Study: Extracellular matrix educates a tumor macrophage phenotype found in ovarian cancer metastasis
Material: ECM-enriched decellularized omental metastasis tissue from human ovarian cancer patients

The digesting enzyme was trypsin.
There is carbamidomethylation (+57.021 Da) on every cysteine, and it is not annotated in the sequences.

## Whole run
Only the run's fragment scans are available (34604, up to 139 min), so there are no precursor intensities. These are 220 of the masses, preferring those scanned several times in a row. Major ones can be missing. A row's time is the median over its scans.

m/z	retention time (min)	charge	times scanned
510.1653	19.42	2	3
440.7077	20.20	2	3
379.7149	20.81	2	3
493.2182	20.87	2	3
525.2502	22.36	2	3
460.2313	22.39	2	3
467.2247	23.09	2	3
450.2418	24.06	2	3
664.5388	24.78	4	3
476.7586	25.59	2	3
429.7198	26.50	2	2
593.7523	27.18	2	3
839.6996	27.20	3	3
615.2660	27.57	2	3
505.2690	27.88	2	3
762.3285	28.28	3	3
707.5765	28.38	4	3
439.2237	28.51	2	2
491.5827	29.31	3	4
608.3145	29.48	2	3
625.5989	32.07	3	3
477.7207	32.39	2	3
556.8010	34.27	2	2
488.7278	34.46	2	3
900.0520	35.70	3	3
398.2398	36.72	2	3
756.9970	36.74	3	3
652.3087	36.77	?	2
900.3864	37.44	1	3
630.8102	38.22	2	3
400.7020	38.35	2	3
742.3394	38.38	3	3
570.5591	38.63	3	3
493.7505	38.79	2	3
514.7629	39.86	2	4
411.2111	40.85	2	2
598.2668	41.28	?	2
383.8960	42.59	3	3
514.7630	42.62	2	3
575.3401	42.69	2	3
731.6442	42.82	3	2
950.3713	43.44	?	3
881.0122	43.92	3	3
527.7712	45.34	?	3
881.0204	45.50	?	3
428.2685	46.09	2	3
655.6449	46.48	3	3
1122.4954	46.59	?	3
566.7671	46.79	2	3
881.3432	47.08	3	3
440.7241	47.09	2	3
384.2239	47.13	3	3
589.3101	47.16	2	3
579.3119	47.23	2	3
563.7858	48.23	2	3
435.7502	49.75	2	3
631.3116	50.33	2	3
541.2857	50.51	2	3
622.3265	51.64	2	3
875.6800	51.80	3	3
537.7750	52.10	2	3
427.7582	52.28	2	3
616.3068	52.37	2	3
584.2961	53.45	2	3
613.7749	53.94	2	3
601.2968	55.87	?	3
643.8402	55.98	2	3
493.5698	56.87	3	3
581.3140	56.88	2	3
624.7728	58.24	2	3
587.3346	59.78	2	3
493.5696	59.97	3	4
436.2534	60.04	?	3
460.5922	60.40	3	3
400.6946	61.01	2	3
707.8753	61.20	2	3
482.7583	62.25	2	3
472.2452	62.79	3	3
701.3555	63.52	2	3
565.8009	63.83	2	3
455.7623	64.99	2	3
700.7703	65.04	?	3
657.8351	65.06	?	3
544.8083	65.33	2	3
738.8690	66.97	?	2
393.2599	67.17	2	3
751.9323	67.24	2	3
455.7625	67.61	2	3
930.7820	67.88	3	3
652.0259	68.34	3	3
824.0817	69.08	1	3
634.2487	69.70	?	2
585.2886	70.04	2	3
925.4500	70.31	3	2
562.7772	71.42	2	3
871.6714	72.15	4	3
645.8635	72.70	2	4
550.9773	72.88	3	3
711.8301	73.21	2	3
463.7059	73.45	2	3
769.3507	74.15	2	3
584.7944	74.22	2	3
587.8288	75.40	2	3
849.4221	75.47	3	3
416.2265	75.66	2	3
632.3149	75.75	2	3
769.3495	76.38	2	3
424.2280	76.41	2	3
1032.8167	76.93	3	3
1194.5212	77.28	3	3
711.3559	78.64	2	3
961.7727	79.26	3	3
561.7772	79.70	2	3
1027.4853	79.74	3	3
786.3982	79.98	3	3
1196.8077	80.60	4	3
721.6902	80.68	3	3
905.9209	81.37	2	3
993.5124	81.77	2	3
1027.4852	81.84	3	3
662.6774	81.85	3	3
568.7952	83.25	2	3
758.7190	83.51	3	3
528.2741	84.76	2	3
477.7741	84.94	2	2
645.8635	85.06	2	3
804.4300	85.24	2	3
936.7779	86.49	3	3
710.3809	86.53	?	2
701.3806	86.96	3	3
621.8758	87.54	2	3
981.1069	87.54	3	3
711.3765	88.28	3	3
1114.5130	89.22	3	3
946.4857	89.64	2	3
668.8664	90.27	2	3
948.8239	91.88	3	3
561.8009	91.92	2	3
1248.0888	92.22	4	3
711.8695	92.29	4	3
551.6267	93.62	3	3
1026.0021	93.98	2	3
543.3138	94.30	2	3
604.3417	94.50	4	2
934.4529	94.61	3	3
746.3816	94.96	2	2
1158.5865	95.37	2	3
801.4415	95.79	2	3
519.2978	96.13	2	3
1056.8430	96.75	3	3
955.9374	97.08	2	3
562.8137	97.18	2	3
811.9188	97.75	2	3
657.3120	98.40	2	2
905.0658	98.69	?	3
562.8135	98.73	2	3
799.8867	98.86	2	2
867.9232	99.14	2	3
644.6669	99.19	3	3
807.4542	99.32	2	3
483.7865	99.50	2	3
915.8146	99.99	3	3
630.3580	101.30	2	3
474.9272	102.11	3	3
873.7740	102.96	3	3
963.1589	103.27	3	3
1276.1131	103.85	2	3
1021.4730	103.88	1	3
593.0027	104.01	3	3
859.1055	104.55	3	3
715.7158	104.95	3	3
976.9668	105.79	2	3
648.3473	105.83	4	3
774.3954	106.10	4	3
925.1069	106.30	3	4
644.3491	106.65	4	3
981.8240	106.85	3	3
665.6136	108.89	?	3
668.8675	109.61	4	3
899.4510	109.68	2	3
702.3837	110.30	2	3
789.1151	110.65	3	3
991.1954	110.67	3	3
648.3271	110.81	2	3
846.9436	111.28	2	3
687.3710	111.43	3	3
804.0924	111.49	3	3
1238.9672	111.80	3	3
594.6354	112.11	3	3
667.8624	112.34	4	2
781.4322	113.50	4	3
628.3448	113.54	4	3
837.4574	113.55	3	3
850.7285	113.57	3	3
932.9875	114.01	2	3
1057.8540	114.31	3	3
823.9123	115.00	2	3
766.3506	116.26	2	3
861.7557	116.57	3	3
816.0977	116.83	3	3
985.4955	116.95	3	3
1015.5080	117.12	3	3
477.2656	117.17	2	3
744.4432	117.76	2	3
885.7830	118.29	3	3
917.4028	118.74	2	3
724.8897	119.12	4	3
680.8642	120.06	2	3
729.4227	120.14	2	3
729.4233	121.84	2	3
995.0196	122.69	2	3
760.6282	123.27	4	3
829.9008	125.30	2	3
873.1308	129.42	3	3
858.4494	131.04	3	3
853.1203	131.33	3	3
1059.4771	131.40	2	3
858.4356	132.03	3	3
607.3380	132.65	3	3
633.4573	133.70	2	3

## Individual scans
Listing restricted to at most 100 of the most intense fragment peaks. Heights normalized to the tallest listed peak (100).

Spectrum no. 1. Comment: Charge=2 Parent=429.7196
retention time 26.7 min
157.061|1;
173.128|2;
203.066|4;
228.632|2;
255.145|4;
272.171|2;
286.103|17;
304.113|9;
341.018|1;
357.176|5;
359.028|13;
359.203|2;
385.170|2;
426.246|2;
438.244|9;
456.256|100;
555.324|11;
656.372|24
Sequence: SDTVPSPR, 99%
Annotation: 203.066 [b2+] | 228.632 [y4++] | 255.145 [y2-NH3+] | 272.171 [y2+] | 286.103 [b3-H2O+] | 304.113 [b3+] | 359.203 [y3+] | 385.170 [b4-H2O+] | 438.244 [y4-H2O+] | 456.256 [y4+] | 555.324 [y5+] | 656.372 [y6+]

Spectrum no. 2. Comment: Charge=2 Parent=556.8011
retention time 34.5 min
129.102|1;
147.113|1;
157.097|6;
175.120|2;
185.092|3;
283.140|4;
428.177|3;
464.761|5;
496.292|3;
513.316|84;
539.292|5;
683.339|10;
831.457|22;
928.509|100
Sequence: SPPGQVTEAVK, 90%
Annotation: 129.102 [y1-H2O+] | 147.113 [y1+] | 157.097 [a2+] | 185.092 [b2+] | 283.140 [internal PGQ] | 464.761 [y9++] | 831.457 [y8+] | 928.509 [y9+]

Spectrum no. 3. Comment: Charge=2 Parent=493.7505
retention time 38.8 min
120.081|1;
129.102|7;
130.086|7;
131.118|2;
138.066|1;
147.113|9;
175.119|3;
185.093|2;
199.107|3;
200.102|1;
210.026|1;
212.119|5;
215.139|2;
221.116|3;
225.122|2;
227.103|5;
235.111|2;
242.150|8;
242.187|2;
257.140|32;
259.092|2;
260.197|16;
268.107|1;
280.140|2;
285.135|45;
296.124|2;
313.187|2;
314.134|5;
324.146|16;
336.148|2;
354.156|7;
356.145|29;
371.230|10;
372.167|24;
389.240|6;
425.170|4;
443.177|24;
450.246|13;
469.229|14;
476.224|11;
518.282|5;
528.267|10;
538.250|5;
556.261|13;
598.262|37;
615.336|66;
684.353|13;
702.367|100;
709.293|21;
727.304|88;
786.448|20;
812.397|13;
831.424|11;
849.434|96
Sequence: HFSPEELK, 99%
Annotation: 120.081 [F immonium] | 129.102 [y1-H2O+] | 130.086 [y1-NH3+] | 147.113 [y1+] | 185.093 [internal SP] | 199.107 [internal PE-CO] | 227.103 [internal PE] | 235.111 [b4++] | 242.187 [y2-H2O+] | 257.140 [a2+] | 259.092 [internal EE] | 260.197 [y2+] | 285.135 [b2+] | 296.124 [internal SPE-H2O] | 314.134 [internal SPE] | 354.156 [b3-H2O+] | 356.145 [internal PEE] | 371.230 [y3-H2O+] | 372.167 [b3+] | 389.240 [y3+] | 443.177 [internal SPEE] | 469.229 [internal PEEL] | 518.282 [y4+] | 598.262 [b5+] | 615.336 [y5+] | 684.353 [y6-H2O+] | 702.367 [y6+] | 709.293 [b6-H2O+] | 727.304 [b6+] | 831.424 [y7-H2O+] | 849.434 [y7+]

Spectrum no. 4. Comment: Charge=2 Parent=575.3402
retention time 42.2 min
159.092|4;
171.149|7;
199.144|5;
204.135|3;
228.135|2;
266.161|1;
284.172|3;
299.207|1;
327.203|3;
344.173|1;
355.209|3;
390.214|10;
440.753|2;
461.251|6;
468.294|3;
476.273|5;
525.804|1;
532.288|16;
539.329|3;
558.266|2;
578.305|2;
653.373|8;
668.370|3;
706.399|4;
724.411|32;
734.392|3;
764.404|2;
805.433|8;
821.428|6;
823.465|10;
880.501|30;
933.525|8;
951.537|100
Sequence: VVAGVANALAHK, 99%
Annotation: 171.149 [a2+] | 199.144 [b2+] | 228.135 [internal VAG] | 266.161 [y2-H2O+] | 284.172 [y2+] | 299.207 [a4+] | 327.203 [b4+] | 355.209 [y3+] | 440.753 [y9++] | 468.294 [y4+] | 476.273 [y10++] | 525.804 [y11++] | 539.329 [y5+] | 653.373 [y6+] | 724.411 [y7+] | 880.501 [y9+] | 951.537 [y10+]

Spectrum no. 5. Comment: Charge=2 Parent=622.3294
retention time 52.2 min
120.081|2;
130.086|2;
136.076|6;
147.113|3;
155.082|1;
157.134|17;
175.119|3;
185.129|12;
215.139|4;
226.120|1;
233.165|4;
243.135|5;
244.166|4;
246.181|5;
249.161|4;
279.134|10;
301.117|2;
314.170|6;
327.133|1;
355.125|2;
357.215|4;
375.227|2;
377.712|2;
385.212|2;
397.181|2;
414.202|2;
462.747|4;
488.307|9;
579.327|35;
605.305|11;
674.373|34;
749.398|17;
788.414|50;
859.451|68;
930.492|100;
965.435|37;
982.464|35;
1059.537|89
Sequence: ALEAANGELEVK, 99%
Annotation: 130.086 [y1-NH3+] | 147.113 [y1+] | 157.134 [a2+] | 185.129 [b2+] | 215.139 [internal LE-CO] | 243.135 [internal LE] | 246.181 [y2+] | 301.117 [internal NGE] | 314.170 [b3+] | 357.215 [y3-H2O+] | 375.227 [y3+] | 385.212 [b4+] | 414.202 [internal NGEL] | 488.307 [y4+] | 674.373 [y6+] | 788.414 [y7+] | 859.451 [y8+] | 930.492 [y9+] | 1059.537 [y10+]

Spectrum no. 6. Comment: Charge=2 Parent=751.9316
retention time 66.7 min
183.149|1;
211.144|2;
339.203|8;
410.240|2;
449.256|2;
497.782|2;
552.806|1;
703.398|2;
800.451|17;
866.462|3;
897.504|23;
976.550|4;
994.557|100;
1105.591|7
Sequence: AVPLQPPPPLTSASK, 90%
Annotation: 183.149 [internal PL-CO] | 211.144 [internal PL] | 339.203 [internal PLQ] | 449.256 [y9++] | 497.782 [y10++] | 552.806 [y11-H2O++] | 703.398 [y7+] | 976.550 [y10-H2O+] | 994.557 [y10+] | 1105.591 [y11-NH3+]

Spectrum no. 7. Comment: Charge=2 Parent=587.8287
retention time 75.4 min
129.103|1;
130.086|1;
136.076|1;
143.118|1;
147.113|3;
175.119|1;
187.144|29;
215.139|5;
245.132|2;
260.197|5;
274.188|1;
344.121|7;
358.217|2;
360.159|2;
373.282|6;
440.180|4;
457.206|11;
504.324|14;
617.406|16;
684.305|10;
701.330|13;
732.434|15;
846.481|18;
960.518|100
Sequence: TLNNDIMLIK, 99%
Annotation: 129.103 [y1-H2O+] | 130.086 [y1-NH3+] | 147.113 [y1+] | 187.144 [a2+] | 215.139 [b2+] | 245.132 [internal IM] | 260.197 [y2+] | 344.121 [internal NND] | 358.217 [internal IML] | 360.159 [internal DIM] | 373.282 [y3+] | 457.206 [internal LNND] | 504.324 [y4+] | 617.406 [y5+] | 732.434 [y6+] | 846.481 [y7+] | 960.518 [y8+]

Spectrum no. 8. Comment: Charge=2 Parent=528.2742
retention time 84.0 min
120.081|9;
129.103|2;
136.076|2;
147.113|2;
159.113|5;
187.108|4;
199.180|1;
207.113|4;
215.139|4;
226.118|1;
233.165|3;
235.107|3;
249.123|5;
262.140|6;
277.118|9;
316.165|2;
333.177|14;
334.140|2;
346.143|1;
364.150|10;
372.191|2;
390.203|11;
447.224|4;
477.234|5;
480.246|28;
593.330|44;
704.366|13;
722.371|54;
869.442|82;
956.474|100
Sequence: VSFELFADK, 99%
Annotation: 120.081 [F immonium] | 129.103 [y1-H2O+] | 147.113 [y1+] | 159.113 [a2+] | 187.108 [b2+] | 207.113 [internal SF-CO] | 235.107 [internal SF] | 249.123 [internal FE-CO] | 262.140 [y2+] | 277.118 [internal FE] | 316.165 [b3-H2O+] | 333.177 [y3+] | 334.140 [internal FAD] | 346.143 [internal SFE-H2O] | 364.150 [internal SFE] | 372.191 [internal FEL-H2O] | 390.203 [internal FEL] | 447.224 [internal LFAD] | 477.234 [internal SFEL] | 480.246 [y4+] | 593.330 [y5+] | 704.366 [y6-H2O+] | 722.371 [y6+] | 869.442 [y7+] | 956.474 [y8+]

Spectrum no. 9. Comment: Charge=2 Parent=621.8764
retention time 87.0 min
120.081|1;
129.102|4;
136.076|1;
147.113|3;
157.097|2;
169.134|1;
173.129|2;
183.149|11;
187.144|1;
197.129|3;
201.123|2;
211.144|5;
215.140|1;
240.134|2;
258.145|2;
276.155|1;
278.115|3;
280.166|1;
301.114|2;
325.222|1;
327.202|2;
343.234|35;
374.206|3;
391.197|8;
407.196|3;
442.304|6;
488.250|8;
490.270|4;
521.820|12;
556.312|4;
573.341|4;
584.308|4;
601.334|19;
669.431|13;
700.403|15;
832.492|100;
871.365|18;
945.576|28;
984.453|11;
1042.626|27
Sequence: LSPIYNLVPVK, 99%
Annotation: 129.102 [y1-H2O+] | 136.076 [Y immonium] | 147.113 [y1+] | 169.134 [internal VP-CO] | 173.129 [a2+] | 183.149 [internal PI-CO] | 197.129 [internal VP] | 201.123 [b2+] | 211.144 [internal PI] | 278.115 [internal YN] | 280.166 [b3-H2O+] | 325.222 [y3-H2O+] | 327.202 [internal NLV] | 343.234 [y3+] | 374.206 [internal PIY] | 391.197 [internal IYN] | 442.304 [y4+] | 488.250 [internal PIYN] | 521.820 [y9++] | 556.312 [b5-H2O+] | 601.334 [internal PIYNL] | 669.431 [y6+] | 700.403 [internal PIYNLV] | 832.492 [y7+] | 945.576 [y8+] | 1042.626 [y9+]

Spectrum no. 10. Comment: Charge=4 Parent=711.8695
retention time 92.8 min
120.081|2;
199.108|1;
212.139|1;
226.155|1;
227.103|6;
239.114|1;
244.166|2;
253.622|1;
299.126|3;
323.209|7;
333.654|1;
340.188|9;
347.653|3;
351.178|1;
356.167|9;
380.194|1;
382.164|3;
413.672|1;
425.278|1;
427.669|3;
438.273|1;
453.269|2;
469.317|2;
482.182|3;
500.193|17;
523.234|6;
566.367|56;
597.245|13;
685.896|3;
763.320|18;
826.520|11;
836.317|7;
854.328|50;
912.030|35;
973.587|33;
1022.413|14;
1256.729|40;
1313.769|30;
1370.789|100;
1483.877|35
Sequence: THTCPPCPAPELLGGPSVFLFPPKPK, 98%
Annotation: 120.081 [F immonium] | 199.108 [internal PE-CO] | 226.155 [y2-H2O+] | 227.103 [internal PE] | 239.114 [b2+] | 244.166 [y2+] | 299.126 [b5++] | 323.209 [internal PPK] | 340.188 [internal PEL] | 347.653 [b6++] | 427.669 [b7++] | 453.269 [internal PELL] | 469.317 [y4+] | 482.182 [b4-H2O+] | 500.193 [b4+] | 523.234 [internal PPCPA] | 566.367 [y5+] | 597.245 [b5+] | 685.896 [y13++] | 826.520 [y7+] | 836.317 [b7-H2O+] | 854.328 [b7+] | 912.030 [y17++] | 973.587 [y8+] | 1022.413 [b9+] | 1313.769 [y12+] | 1370.789 [y13+] | 1483.877 [y14+]

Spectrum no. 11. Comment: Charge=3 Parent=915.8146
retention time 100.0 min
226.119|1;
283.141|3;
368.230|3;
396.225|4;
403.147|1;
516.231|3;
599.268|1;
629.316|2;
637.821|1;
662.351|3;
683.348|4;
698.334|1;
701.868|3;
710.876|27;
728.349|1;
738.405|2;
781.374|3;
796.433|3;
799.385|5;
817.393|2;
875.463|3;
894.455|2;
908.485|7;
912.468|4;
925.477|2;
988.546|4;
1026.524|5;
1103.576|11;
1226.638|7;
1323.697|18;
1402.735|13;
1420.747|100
Sequence: IADTN(+0.98)ITSIPQGLPPSLTELHLDGNK, 80%
Annotation: 226.119 [internal PQ] | 283.141 [internal PQG] | 396.225 [internal IPQG] | 403.147 [internal ADTN(+0.98)] | 516.231 [b5+] | 629.316 [b6+] | 662.351 [y12++] | 683.348 [y6+] | 701.868 [y13-H2O++] | 710.876 [y13++] | 796.433 [y7+] | 799.385 [b8-H2O+] | 817.393 [b8+] | 908.485 [y17++] | 912.468 [b9-H2O+] | 925.477 [y8+] | 1026.524 [y9+] | 1226.638 [y11+] | 1323.697 [y12+] | 1402.735 [y13-H2O+] | 1420.747 [y13+]

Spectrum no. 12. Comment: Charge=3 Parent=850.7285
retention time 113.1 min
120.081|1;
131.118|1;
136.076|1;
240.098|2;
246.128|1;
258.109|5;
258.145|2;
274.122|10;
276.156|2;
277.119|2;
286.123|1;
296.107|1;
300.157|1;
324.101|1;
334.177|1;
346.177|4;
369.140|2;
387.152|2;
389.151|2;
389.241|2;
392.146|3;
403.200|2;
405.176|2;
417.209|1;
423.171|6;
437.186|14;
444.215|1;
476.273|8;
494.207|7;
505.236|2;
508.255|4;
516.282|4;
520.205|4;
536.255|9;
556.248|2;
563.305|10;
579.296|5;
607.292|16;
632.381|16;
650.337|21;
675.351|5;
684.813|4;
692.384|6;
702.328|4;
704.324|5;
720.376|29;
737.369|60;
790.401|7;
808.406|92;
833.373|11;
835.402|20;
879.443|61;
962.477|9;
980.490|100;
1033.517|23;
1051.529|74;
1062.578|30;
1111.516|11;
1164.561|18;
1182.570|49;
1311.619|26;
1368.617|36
Sequence: LCYVALDFEQEMATAASSSSLEK, 99%
Annotation: 120.081 [F immonium] | 136.076 [Y immonium] | 240.098 [internal EQ-H2O] | 246.128 [a2+] | 258.109 [internal EQ] | 258.145 [y2-H2O+] | 274.122 [b2+] | 276.156 [y2+] | 277.119 [internal FE] | 296.107 [internal CY-CO] | 300.157 [internal ALD] | 324.101 [internal CY] | 334.177 [internal YVA] | 369.140 [internal EQE-H2O] | 387.152 [internal EQE] | 389.151 [internal QEM] | 389.241 [y3+] | 392.146 [internal DFE] | 405.176 [internal FEQ] | 423.171 [internal CYV] | 437.186 [b3+] | 476.273 [y4+] | 494.207 [internal CYVA] | 520.205 [internal DFEQ] | 536.255 [b4+] | 563.305 [y5+] | 579.296 [a5+] | 607.292 [b5+] | 650.337 [y6+] | 692.384 [a6+] | 720.376 [b6+] | 737.369 [y7+] | 790.401 [y8-H2O+] | 808.406 [y8+] | 835.402 [b7+] | 879.443 [y9+] | 962.477 [y10-H2O+] | 980.490 [y10+] | 1033.517 [y11-H2O+] | 1051.529 [y11+] | 1111.516 [b9+] | 1164.561 [y12-H2O+] | 1182.570 [y12+] | 1311.619 [y13+] | 1368.617 [b11+]

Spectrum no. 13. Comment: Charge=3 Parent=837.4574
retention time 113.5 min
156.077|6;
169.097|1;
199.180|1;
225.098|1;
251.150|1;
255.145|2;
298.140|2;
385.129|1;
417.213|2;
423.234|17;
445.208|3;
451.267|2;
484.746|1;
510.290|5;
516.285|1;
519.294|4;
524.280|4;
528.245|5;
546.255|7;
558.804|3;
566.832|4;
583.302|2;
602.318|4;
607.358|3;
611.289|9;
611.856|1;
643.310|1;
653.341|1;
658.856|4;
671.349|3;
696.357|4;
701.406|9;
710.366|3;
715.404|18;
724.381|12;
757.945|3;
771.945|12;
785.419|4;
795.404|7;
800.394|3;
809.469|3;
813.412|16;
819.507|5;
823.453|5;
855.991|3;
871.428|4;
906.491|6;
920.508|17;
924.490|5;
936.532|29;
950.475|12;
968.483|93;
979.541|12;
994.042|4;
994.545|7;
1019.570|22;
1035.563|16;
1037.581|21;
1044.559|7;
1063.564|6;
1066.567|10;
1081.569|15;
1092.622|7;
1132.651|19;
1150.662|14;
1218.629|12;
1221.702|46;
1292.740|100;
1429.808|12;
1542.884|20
Sequence: LLSHCLLVTLAAHLPAEFTPAVH, 98%
Annotation: 156.077 [y1+] | 169.097 [internal PA] | 199.180 [a2+] | 225.098 [internal SH] | 251.150 [internal HL] | 255.145 [y2+] | 298.140 [internal PAE] | 385.129 [internal SHC] | 417.213 [internal FTPA] | 423.234 [y4+] | 445.208 [internal PAEF] | 451.267 [b4+] | 484.746 [y9++] | 510.290 [b9-H2O++] | 519.294 [b9++] | 524.280 [y5+] | 546.255 [internal PAEFT] | 566.832 [b10-H2O++] | 643.310 [internal PAEFTP] | 653.341 [y6-H2O+] | 671.349 [y6+] | 715.404 [b13++] | 724.381 [b6+] | 771.945 [b14++] | 800.394 [y7+] | 855.991 [b16++] | 871.428 [y8+] | 920.508 [b17++] | 936.532 [b8+] | 950.475 [y9-H2O+] | 968.483 [y9+] | 994.042 [b18++] | 994.545 [b18++ 13C] | 1019.570 [b9-H2O+] | 1035.563 [b19-H2O++] | 1037.581 [b9+] | 1044.559 [b19++] | 1063.564 [y10-H2O+] | 1081.569 [y10+] | 1132.651 [b10-H2O+] | 1150.662 [b10+] | 1218.629 [y11+] | 1221.702 [b11+] | 1292.740 [b12+] | 1429.808 [b13+] | 1542.884 [b14+]

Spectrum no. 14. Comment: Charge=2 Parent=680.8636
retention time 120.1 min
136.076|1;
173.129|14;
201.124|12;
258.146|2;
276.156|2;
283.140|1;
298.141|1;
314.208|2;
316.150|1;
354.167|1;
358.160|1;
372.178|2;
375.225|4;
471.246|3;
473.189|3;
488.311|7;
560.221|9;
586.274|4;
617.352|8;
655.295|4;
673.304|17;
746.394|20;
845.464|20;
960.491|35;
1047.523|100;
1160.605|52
Sequence: SLLSDVEELVEK, 99%
Annotation: 173.129 [a2+] | 201.124 [b2+] | 258.146 [y2-H2O+] | 276.156 [y2+] | 298.141 [internal LSD-H2O] | 314.208 [b3+] | 316.150 [internal LSD] | 354.167 [internal EEL-H2O] | 358.160 [internal VEE] | 372.178 [internal EEL] | 375.225 [y3+] | 471.246 [internal VEEL] | 473.189 [internal DVEE] | 488.311 [y4+] | 617.352 [y5+] | 746.394 [y6+] | 845.464 [y7+] | 960.491 [y8+] | 1047.523 [y9+] | 1160.605 [y10+]

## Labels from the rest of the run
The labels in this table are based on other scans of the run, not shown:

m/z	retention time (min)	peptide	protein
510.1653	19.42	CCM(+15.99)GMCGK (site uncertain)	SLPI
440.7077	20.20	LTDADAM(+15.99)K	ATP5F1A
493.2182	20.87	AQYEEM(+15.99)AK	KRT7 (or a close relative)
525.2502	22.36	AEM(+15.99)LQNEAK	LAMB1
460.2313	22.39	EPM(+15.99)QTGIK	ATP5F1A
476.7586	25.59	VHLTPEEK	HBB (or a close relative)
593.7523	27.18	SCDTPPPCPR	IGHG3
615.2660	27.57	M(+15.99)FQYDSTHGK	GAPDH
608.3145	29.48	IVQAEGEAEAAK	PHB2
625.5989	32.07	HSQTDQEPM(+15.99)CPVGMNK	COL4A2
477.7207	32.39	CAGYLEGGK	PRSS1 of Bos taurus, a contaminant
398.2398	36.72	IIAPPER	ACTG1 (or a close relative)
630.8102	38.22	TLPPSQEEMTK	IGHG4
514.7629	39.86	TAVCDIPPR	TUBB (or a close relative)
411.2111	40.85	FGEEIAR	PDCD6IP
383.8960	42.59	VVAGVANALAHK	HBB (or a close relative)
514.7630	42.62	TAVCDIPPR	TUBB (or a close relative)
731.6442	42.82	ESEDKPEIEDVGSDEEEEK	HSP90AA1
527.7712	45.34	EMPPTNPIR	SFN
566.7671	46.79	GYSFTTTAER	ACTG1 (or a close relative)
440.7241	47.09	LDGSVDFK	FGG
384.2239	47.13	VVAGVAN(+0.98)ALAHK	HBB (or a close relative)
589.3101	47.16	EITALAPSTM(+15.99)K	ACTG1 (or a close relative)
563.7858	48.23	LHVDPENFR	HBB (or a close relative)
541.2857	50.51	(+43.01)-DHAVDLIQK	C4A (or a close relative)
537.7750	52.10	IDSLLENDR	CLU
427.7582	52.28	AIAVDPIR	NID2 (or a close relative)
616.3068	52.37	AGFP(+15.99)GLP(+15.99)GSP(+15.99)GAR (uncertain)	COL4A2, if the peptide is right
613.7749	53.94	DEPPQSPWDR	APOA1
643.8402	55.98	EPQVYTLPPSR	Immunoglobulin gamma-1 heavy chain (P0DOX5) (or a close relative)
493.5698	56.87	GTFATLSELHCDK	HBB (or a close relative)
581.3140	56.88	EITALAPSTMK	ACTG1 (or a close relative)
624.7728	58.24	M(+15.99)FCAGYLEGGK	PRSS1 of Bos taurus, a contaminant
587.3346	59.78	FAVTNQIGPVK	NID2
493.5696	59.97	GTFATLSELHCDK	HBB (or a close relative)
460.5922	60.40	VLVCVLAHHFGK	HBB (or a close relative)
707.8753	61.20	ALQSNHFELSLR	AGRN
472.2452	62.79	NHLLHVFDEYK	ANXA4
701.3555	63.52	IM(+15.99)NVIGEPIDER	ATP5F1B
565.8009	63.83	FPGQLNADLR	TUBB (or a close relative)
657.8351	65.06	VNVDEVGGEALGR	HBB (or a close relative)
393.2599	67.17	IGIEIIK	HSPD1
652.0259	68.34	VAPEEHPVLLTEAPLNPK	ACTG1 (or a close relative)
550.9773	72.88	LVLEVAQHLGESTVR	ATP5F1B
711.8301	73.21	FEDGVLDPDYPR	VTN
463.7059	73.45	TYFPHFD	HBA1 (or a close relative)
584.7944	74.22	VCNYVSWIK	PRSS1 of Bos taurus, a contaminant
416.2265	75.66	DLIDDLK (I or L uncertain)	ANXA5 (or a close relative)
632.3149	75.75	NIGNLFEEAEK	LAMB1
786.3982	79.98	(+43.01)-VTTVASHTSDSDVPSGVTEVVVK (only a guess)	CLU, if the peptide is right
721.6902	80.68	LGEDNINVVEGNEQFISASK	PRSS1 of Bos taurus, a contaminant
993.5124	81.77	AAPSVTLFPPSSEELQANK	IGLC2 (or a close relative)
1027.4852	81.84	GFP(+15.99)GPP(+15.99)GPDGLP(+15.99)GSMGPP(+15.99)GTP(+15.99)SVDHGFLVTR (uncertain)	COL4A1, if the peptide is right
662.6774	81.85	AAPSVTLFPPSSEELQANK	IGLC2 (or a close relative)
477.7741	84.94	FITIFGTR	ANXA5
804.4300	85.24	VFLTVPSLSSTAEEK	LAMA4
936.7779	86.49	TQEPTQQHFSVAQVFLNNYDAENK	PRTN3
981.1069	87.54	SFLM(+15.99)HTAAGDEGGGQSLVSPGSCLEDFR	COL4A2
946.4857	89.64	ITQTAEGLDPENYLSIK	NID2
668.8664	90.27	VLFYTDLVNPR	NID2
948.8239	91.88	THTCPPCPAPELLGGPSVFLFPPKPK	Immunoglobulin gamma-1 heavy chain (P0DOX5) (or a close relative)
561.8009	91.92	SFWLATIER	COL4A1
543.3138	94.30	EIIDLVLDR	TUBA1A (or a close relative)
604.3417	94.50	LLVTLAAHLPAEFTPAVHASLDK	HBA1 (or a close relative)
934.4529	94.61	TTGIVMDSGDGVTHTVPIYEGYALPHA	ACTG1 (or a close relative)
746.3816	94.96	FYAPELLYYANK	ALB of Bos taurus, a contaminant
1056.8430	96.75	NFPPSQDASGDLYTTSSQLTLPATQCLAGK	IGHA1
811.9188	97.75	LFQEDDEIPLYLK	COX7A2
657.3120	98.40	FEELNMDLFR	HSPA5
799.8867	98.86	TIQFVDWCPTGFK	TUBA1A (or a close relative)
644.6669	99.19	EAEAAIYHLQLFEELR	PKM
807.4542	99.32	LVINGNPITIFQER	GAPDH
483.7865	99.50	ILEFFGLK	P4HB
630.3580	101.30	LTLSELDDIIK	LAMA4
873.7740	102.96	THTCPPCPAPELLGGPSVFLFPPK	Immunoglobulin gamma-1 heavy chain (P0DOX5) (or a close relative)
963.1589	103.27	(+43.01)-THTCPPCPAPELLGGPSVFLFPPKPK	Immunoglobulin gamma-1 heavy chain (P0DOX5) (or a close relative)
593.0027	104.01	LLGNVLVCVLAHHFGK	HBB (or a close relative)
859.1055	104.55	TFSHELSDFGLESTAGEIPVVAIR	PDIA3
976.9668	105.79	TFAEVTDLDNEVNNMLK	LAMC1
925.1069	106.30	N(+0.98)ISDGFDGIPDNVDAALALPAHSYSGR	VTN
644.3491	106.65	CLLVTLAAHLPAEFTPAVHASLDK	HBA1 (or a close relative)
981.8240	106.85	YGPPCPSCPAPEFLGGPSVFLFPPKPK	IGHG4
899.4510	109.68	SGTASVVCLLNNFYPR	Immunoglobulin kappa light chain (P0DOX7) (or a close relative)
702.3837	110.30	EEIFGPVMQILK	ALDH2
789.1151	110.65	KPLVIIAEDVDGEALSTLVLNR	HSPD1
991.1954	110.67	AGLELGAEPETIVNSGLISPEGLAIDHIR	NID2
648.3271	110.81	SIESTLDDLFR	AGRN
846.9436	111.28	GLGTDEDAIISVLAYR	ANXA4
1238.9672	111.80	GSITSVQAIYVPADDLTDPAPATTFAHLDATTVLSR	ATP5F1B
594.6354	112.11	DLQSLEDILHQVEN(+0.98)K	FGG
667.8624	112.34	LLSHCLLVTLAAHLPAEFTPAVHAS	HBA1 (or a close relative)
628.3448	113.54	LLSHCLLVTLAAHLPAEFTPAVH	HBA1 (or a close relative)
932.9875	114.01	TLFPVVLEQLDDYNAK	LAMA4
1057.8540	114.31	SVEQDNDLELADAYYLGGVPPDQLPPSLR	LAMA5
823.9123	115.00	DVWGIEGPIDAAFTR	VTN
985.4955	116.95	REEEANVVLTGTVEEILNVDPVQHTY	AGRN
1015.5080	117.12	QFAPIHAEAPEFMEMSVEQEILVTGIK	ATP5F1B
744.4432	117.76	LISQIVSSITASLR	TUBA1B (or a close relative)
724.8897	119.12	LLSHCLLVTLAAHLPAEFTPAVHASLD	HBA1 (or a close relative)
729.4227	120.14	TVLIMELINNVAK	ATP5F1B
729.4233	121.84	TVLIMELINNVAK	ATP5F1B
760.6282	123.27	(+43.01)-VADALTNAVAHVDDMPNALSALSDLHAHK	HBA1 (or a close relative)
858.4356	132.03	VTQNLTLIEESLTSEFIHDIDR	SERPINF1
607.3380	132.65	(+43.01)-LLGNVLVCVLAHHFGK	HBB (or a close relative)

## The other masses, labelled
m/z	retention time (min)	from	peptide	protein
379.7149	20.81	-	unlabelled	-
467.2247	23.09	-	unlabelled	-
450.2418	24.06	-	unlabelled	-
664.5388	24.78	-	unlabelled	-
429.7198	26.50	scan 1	SDTVPSPR	FN1
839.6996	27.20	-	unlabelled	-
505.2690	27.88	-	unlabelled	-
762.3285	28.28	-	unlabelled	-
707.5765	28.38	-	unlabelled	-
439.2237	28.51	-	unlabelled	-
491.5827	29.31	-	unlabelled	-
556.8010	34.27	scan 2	SPPGQVTEAVK	AKR1B1
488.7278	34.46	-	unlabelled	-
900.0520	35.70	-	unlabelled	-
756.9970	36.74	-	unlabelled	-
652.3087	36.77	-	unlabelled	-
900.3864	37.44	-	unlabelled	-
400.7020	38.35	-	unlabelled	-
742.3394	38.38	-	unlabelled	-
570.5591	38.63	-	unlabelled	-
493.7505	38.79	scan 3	HFSPEELK	CRYAB
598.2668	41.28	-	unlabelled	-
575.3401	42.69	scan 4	VVAGVANALAHK	HBB (or a close relative)
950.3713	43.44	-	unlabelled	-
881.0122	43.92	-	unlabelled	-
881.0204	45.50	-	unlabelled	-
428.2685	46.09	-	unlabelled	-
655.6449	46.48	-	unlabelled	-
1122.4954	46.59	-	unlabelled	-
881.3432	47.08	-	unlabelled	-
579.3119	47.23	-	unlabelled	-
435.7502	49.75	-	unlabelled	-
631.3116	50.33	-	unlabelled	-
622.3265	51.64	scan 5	ALEAANGELEVK	KRT19 (or a close relative)
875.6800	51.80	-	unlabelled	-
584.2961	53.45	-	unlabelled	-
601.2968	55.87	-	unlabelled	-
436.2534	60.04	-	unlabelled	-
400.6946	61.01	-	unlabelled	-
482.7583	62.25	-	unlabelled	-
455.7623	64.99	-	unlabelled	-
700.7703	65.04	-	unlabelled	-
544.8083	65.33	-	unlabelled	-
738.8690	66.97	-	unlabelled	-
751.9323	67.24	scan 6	AVPLQPPPPLTSASK	LAMA5
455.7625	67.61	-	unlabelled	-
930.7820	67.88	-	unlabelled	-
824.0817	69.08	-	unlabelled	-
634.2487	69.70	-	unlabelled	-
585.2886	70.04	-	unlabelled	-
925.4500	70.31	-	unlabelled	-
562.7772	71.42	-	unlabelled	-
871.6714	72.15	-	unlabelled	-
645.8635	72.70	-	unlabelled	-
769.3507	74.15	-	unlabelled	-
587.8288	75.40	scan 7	TLNNDIMLIK	PRSS1 of Bos taurus, a contaminant
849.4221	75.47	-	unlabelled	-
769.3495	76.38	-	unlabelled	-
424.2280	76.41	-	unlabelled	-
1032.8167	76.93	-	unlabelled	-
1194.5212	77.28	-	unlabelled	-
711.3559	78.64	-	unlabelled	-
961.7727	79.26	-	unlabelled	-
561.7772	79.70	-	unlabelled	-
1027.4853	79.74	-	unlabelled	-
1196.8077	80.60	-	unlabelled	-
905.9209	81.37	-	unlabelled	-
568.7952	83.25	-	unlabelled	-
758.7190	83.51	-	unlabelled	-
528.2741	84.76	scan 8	VSFELFADK	PPIA
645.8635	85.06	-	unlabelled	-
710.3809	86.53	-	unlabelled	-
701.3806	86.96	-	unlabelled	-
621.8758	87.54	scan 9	LSPIYNLVPVK	C9
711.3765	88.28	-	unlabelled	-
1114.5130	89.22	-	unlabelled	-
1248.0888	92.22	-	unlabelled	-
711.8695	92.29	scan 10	THTCPPCPAPELLGGPSVFLFPPKPK	Immunoglobulin gamma-1 heavy chain (P0DOX5) (or a close relative)
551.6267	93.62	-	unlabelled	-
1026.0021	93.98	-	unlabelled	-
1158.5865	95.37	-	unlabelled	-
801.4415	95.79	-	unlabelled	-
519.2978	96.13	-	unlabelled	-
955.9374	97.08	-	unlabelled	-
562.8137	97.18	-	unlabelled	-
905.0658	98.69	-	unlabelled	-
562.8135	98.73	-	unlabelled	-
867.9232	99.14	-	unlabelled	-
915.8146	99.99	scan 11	IADTN(+0.98)ITSIPQGLPPSLTELHLDGNK (uncertain)	DCN, if the peptide is right
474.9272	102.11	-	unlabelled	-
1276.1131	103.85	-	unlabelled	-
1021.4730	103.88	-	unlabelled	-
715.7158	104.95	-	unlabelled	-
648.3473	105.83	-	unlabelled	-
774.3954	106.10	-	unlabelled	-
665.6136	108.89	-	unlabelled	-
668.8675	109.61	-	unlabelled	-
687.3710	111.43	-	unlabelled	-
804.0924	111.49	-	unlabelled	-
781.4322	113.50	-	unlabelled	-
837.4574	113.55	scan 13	LLSHCLLVTLAAHLPAEFTPAVH	HBA1 (or a close relative)
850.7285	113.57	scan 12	LCYVALDFEQEMATAASSSSLEK	ACTG1 (or a close relative)
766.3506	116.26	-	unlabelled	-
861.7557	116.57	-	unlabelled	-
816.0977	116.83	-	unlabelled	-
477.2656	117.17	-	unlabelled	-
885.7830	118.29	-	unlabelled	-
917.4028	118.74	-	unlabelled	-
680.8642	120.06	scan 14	SLLSDVEELVEK	LAMA4
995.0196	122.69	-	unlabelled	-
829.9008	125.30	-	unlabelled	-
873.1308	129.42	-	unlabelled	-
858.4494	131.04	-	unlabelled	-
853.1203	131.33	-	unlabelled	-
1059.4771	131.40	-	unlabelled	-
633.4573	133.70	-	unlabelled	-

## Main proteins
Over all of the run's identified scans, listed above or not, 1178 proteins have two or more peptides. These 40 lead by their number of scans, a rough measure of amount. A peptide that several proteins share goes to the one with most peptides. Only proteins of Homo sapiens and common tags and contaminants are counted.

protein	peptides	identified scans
Hemoglobin subunit beta (HBB, P68871)	34	305
Hemoglobin subunit alpha (HBA1, P69905)	53	250
Laminin subunit alpha-5 (LAMA5, O15230)	136	228
Laminin subunit gamma-1 (LAMC1, P11047)	83	192
Nidogen-2 (NID2, Q14112)	74	177
Laminin subunit beta-1 (LAMB1, P07942)	78	161
ATP synthase F(1) complex subunit beta, mitochondrial (ATP5F1B, P06576)	38	151
Agrin (AGRN, O00468)	90	143
Actin, cytoplasmic 2 (ACTG1, P63261)	47	131
Collagen alpha-3(VI) chain (COL6A3, P12111)	83	113
Fibronectin (FN1, P02751)	75	106
Serine protease 1 (PRSS1, P00760, Bos taurus), a common contaminant	27	105
Laminin subunit alpha-4 (LAMA4, Q16363)	61	103
Myosin-9 (MYH9, P35579)	70	95
Basement membrane-specific heparan sulfate proteoglycan core protein (HSPG2, P98160)	67	94
60 kDa heat shock protein, mitochondrial (HSPD1, P10809)	34	91
Albumin (ALB, P02768)	48	86
Glyceraldehyde-3-phosphate dehydrogenase (GAPDH, P04406)	27	82
Plectin (PLEC, Q15149)	75	79
Pyruvate kinase PKM (PKM, P14618)	39	72
Immunoglobulin gamma-1 heavy chain (P0DOX5)	26	68
Collagen alpha-1(XII) chain (COL12A1, Q99715)	54	66
Apolipoprotein B-100 (APOB, P04114)	63	64
Collagen alpha-2(IV) chain (COL4A2, P08572)	29	64
Laminin subunit beta-2 (LAMB2, P55268)	51	61
Complement C3 (C3, P01024)	47	61
Clathrin heavy chain 1 (CLTC, Q00610)	50	60
Tubulin beta chain (TUBB, P07437)	23	59
ATP synthase F(1) complex subunit alpha, mitochondrial (ATP5F1A, P25705)	29	58
Keratin, type I cytoskeletal 19 (KRT19, P08727)	30	54
Annexin A4 (ANXA4, P09525)	25	53
Phosphoglycerate kinase 1 (PGK1, P00558)	27	51
Talin-1 (TLN1, Q9Y490)	43	50
Clusterin (CLU, P10909)	23	50
Cytoplasmic dynein 1 heavy chain 1 (DYNC1H1, Q14204)	49	49
Heat shock protein HSP 90-alpha (HSP90AA1, P07900)	33	49
Tubulin alpha-1A chain (TUBA1A, Q71U36) (or a close relative)	26	49
Thrombospondin-1 (THBS1, P07996)	34	45
Albumin (ALB, P02769, Bos taurus), a common contaminant	32	45
Endoplasmin (HSP90B1, P14625)	28	45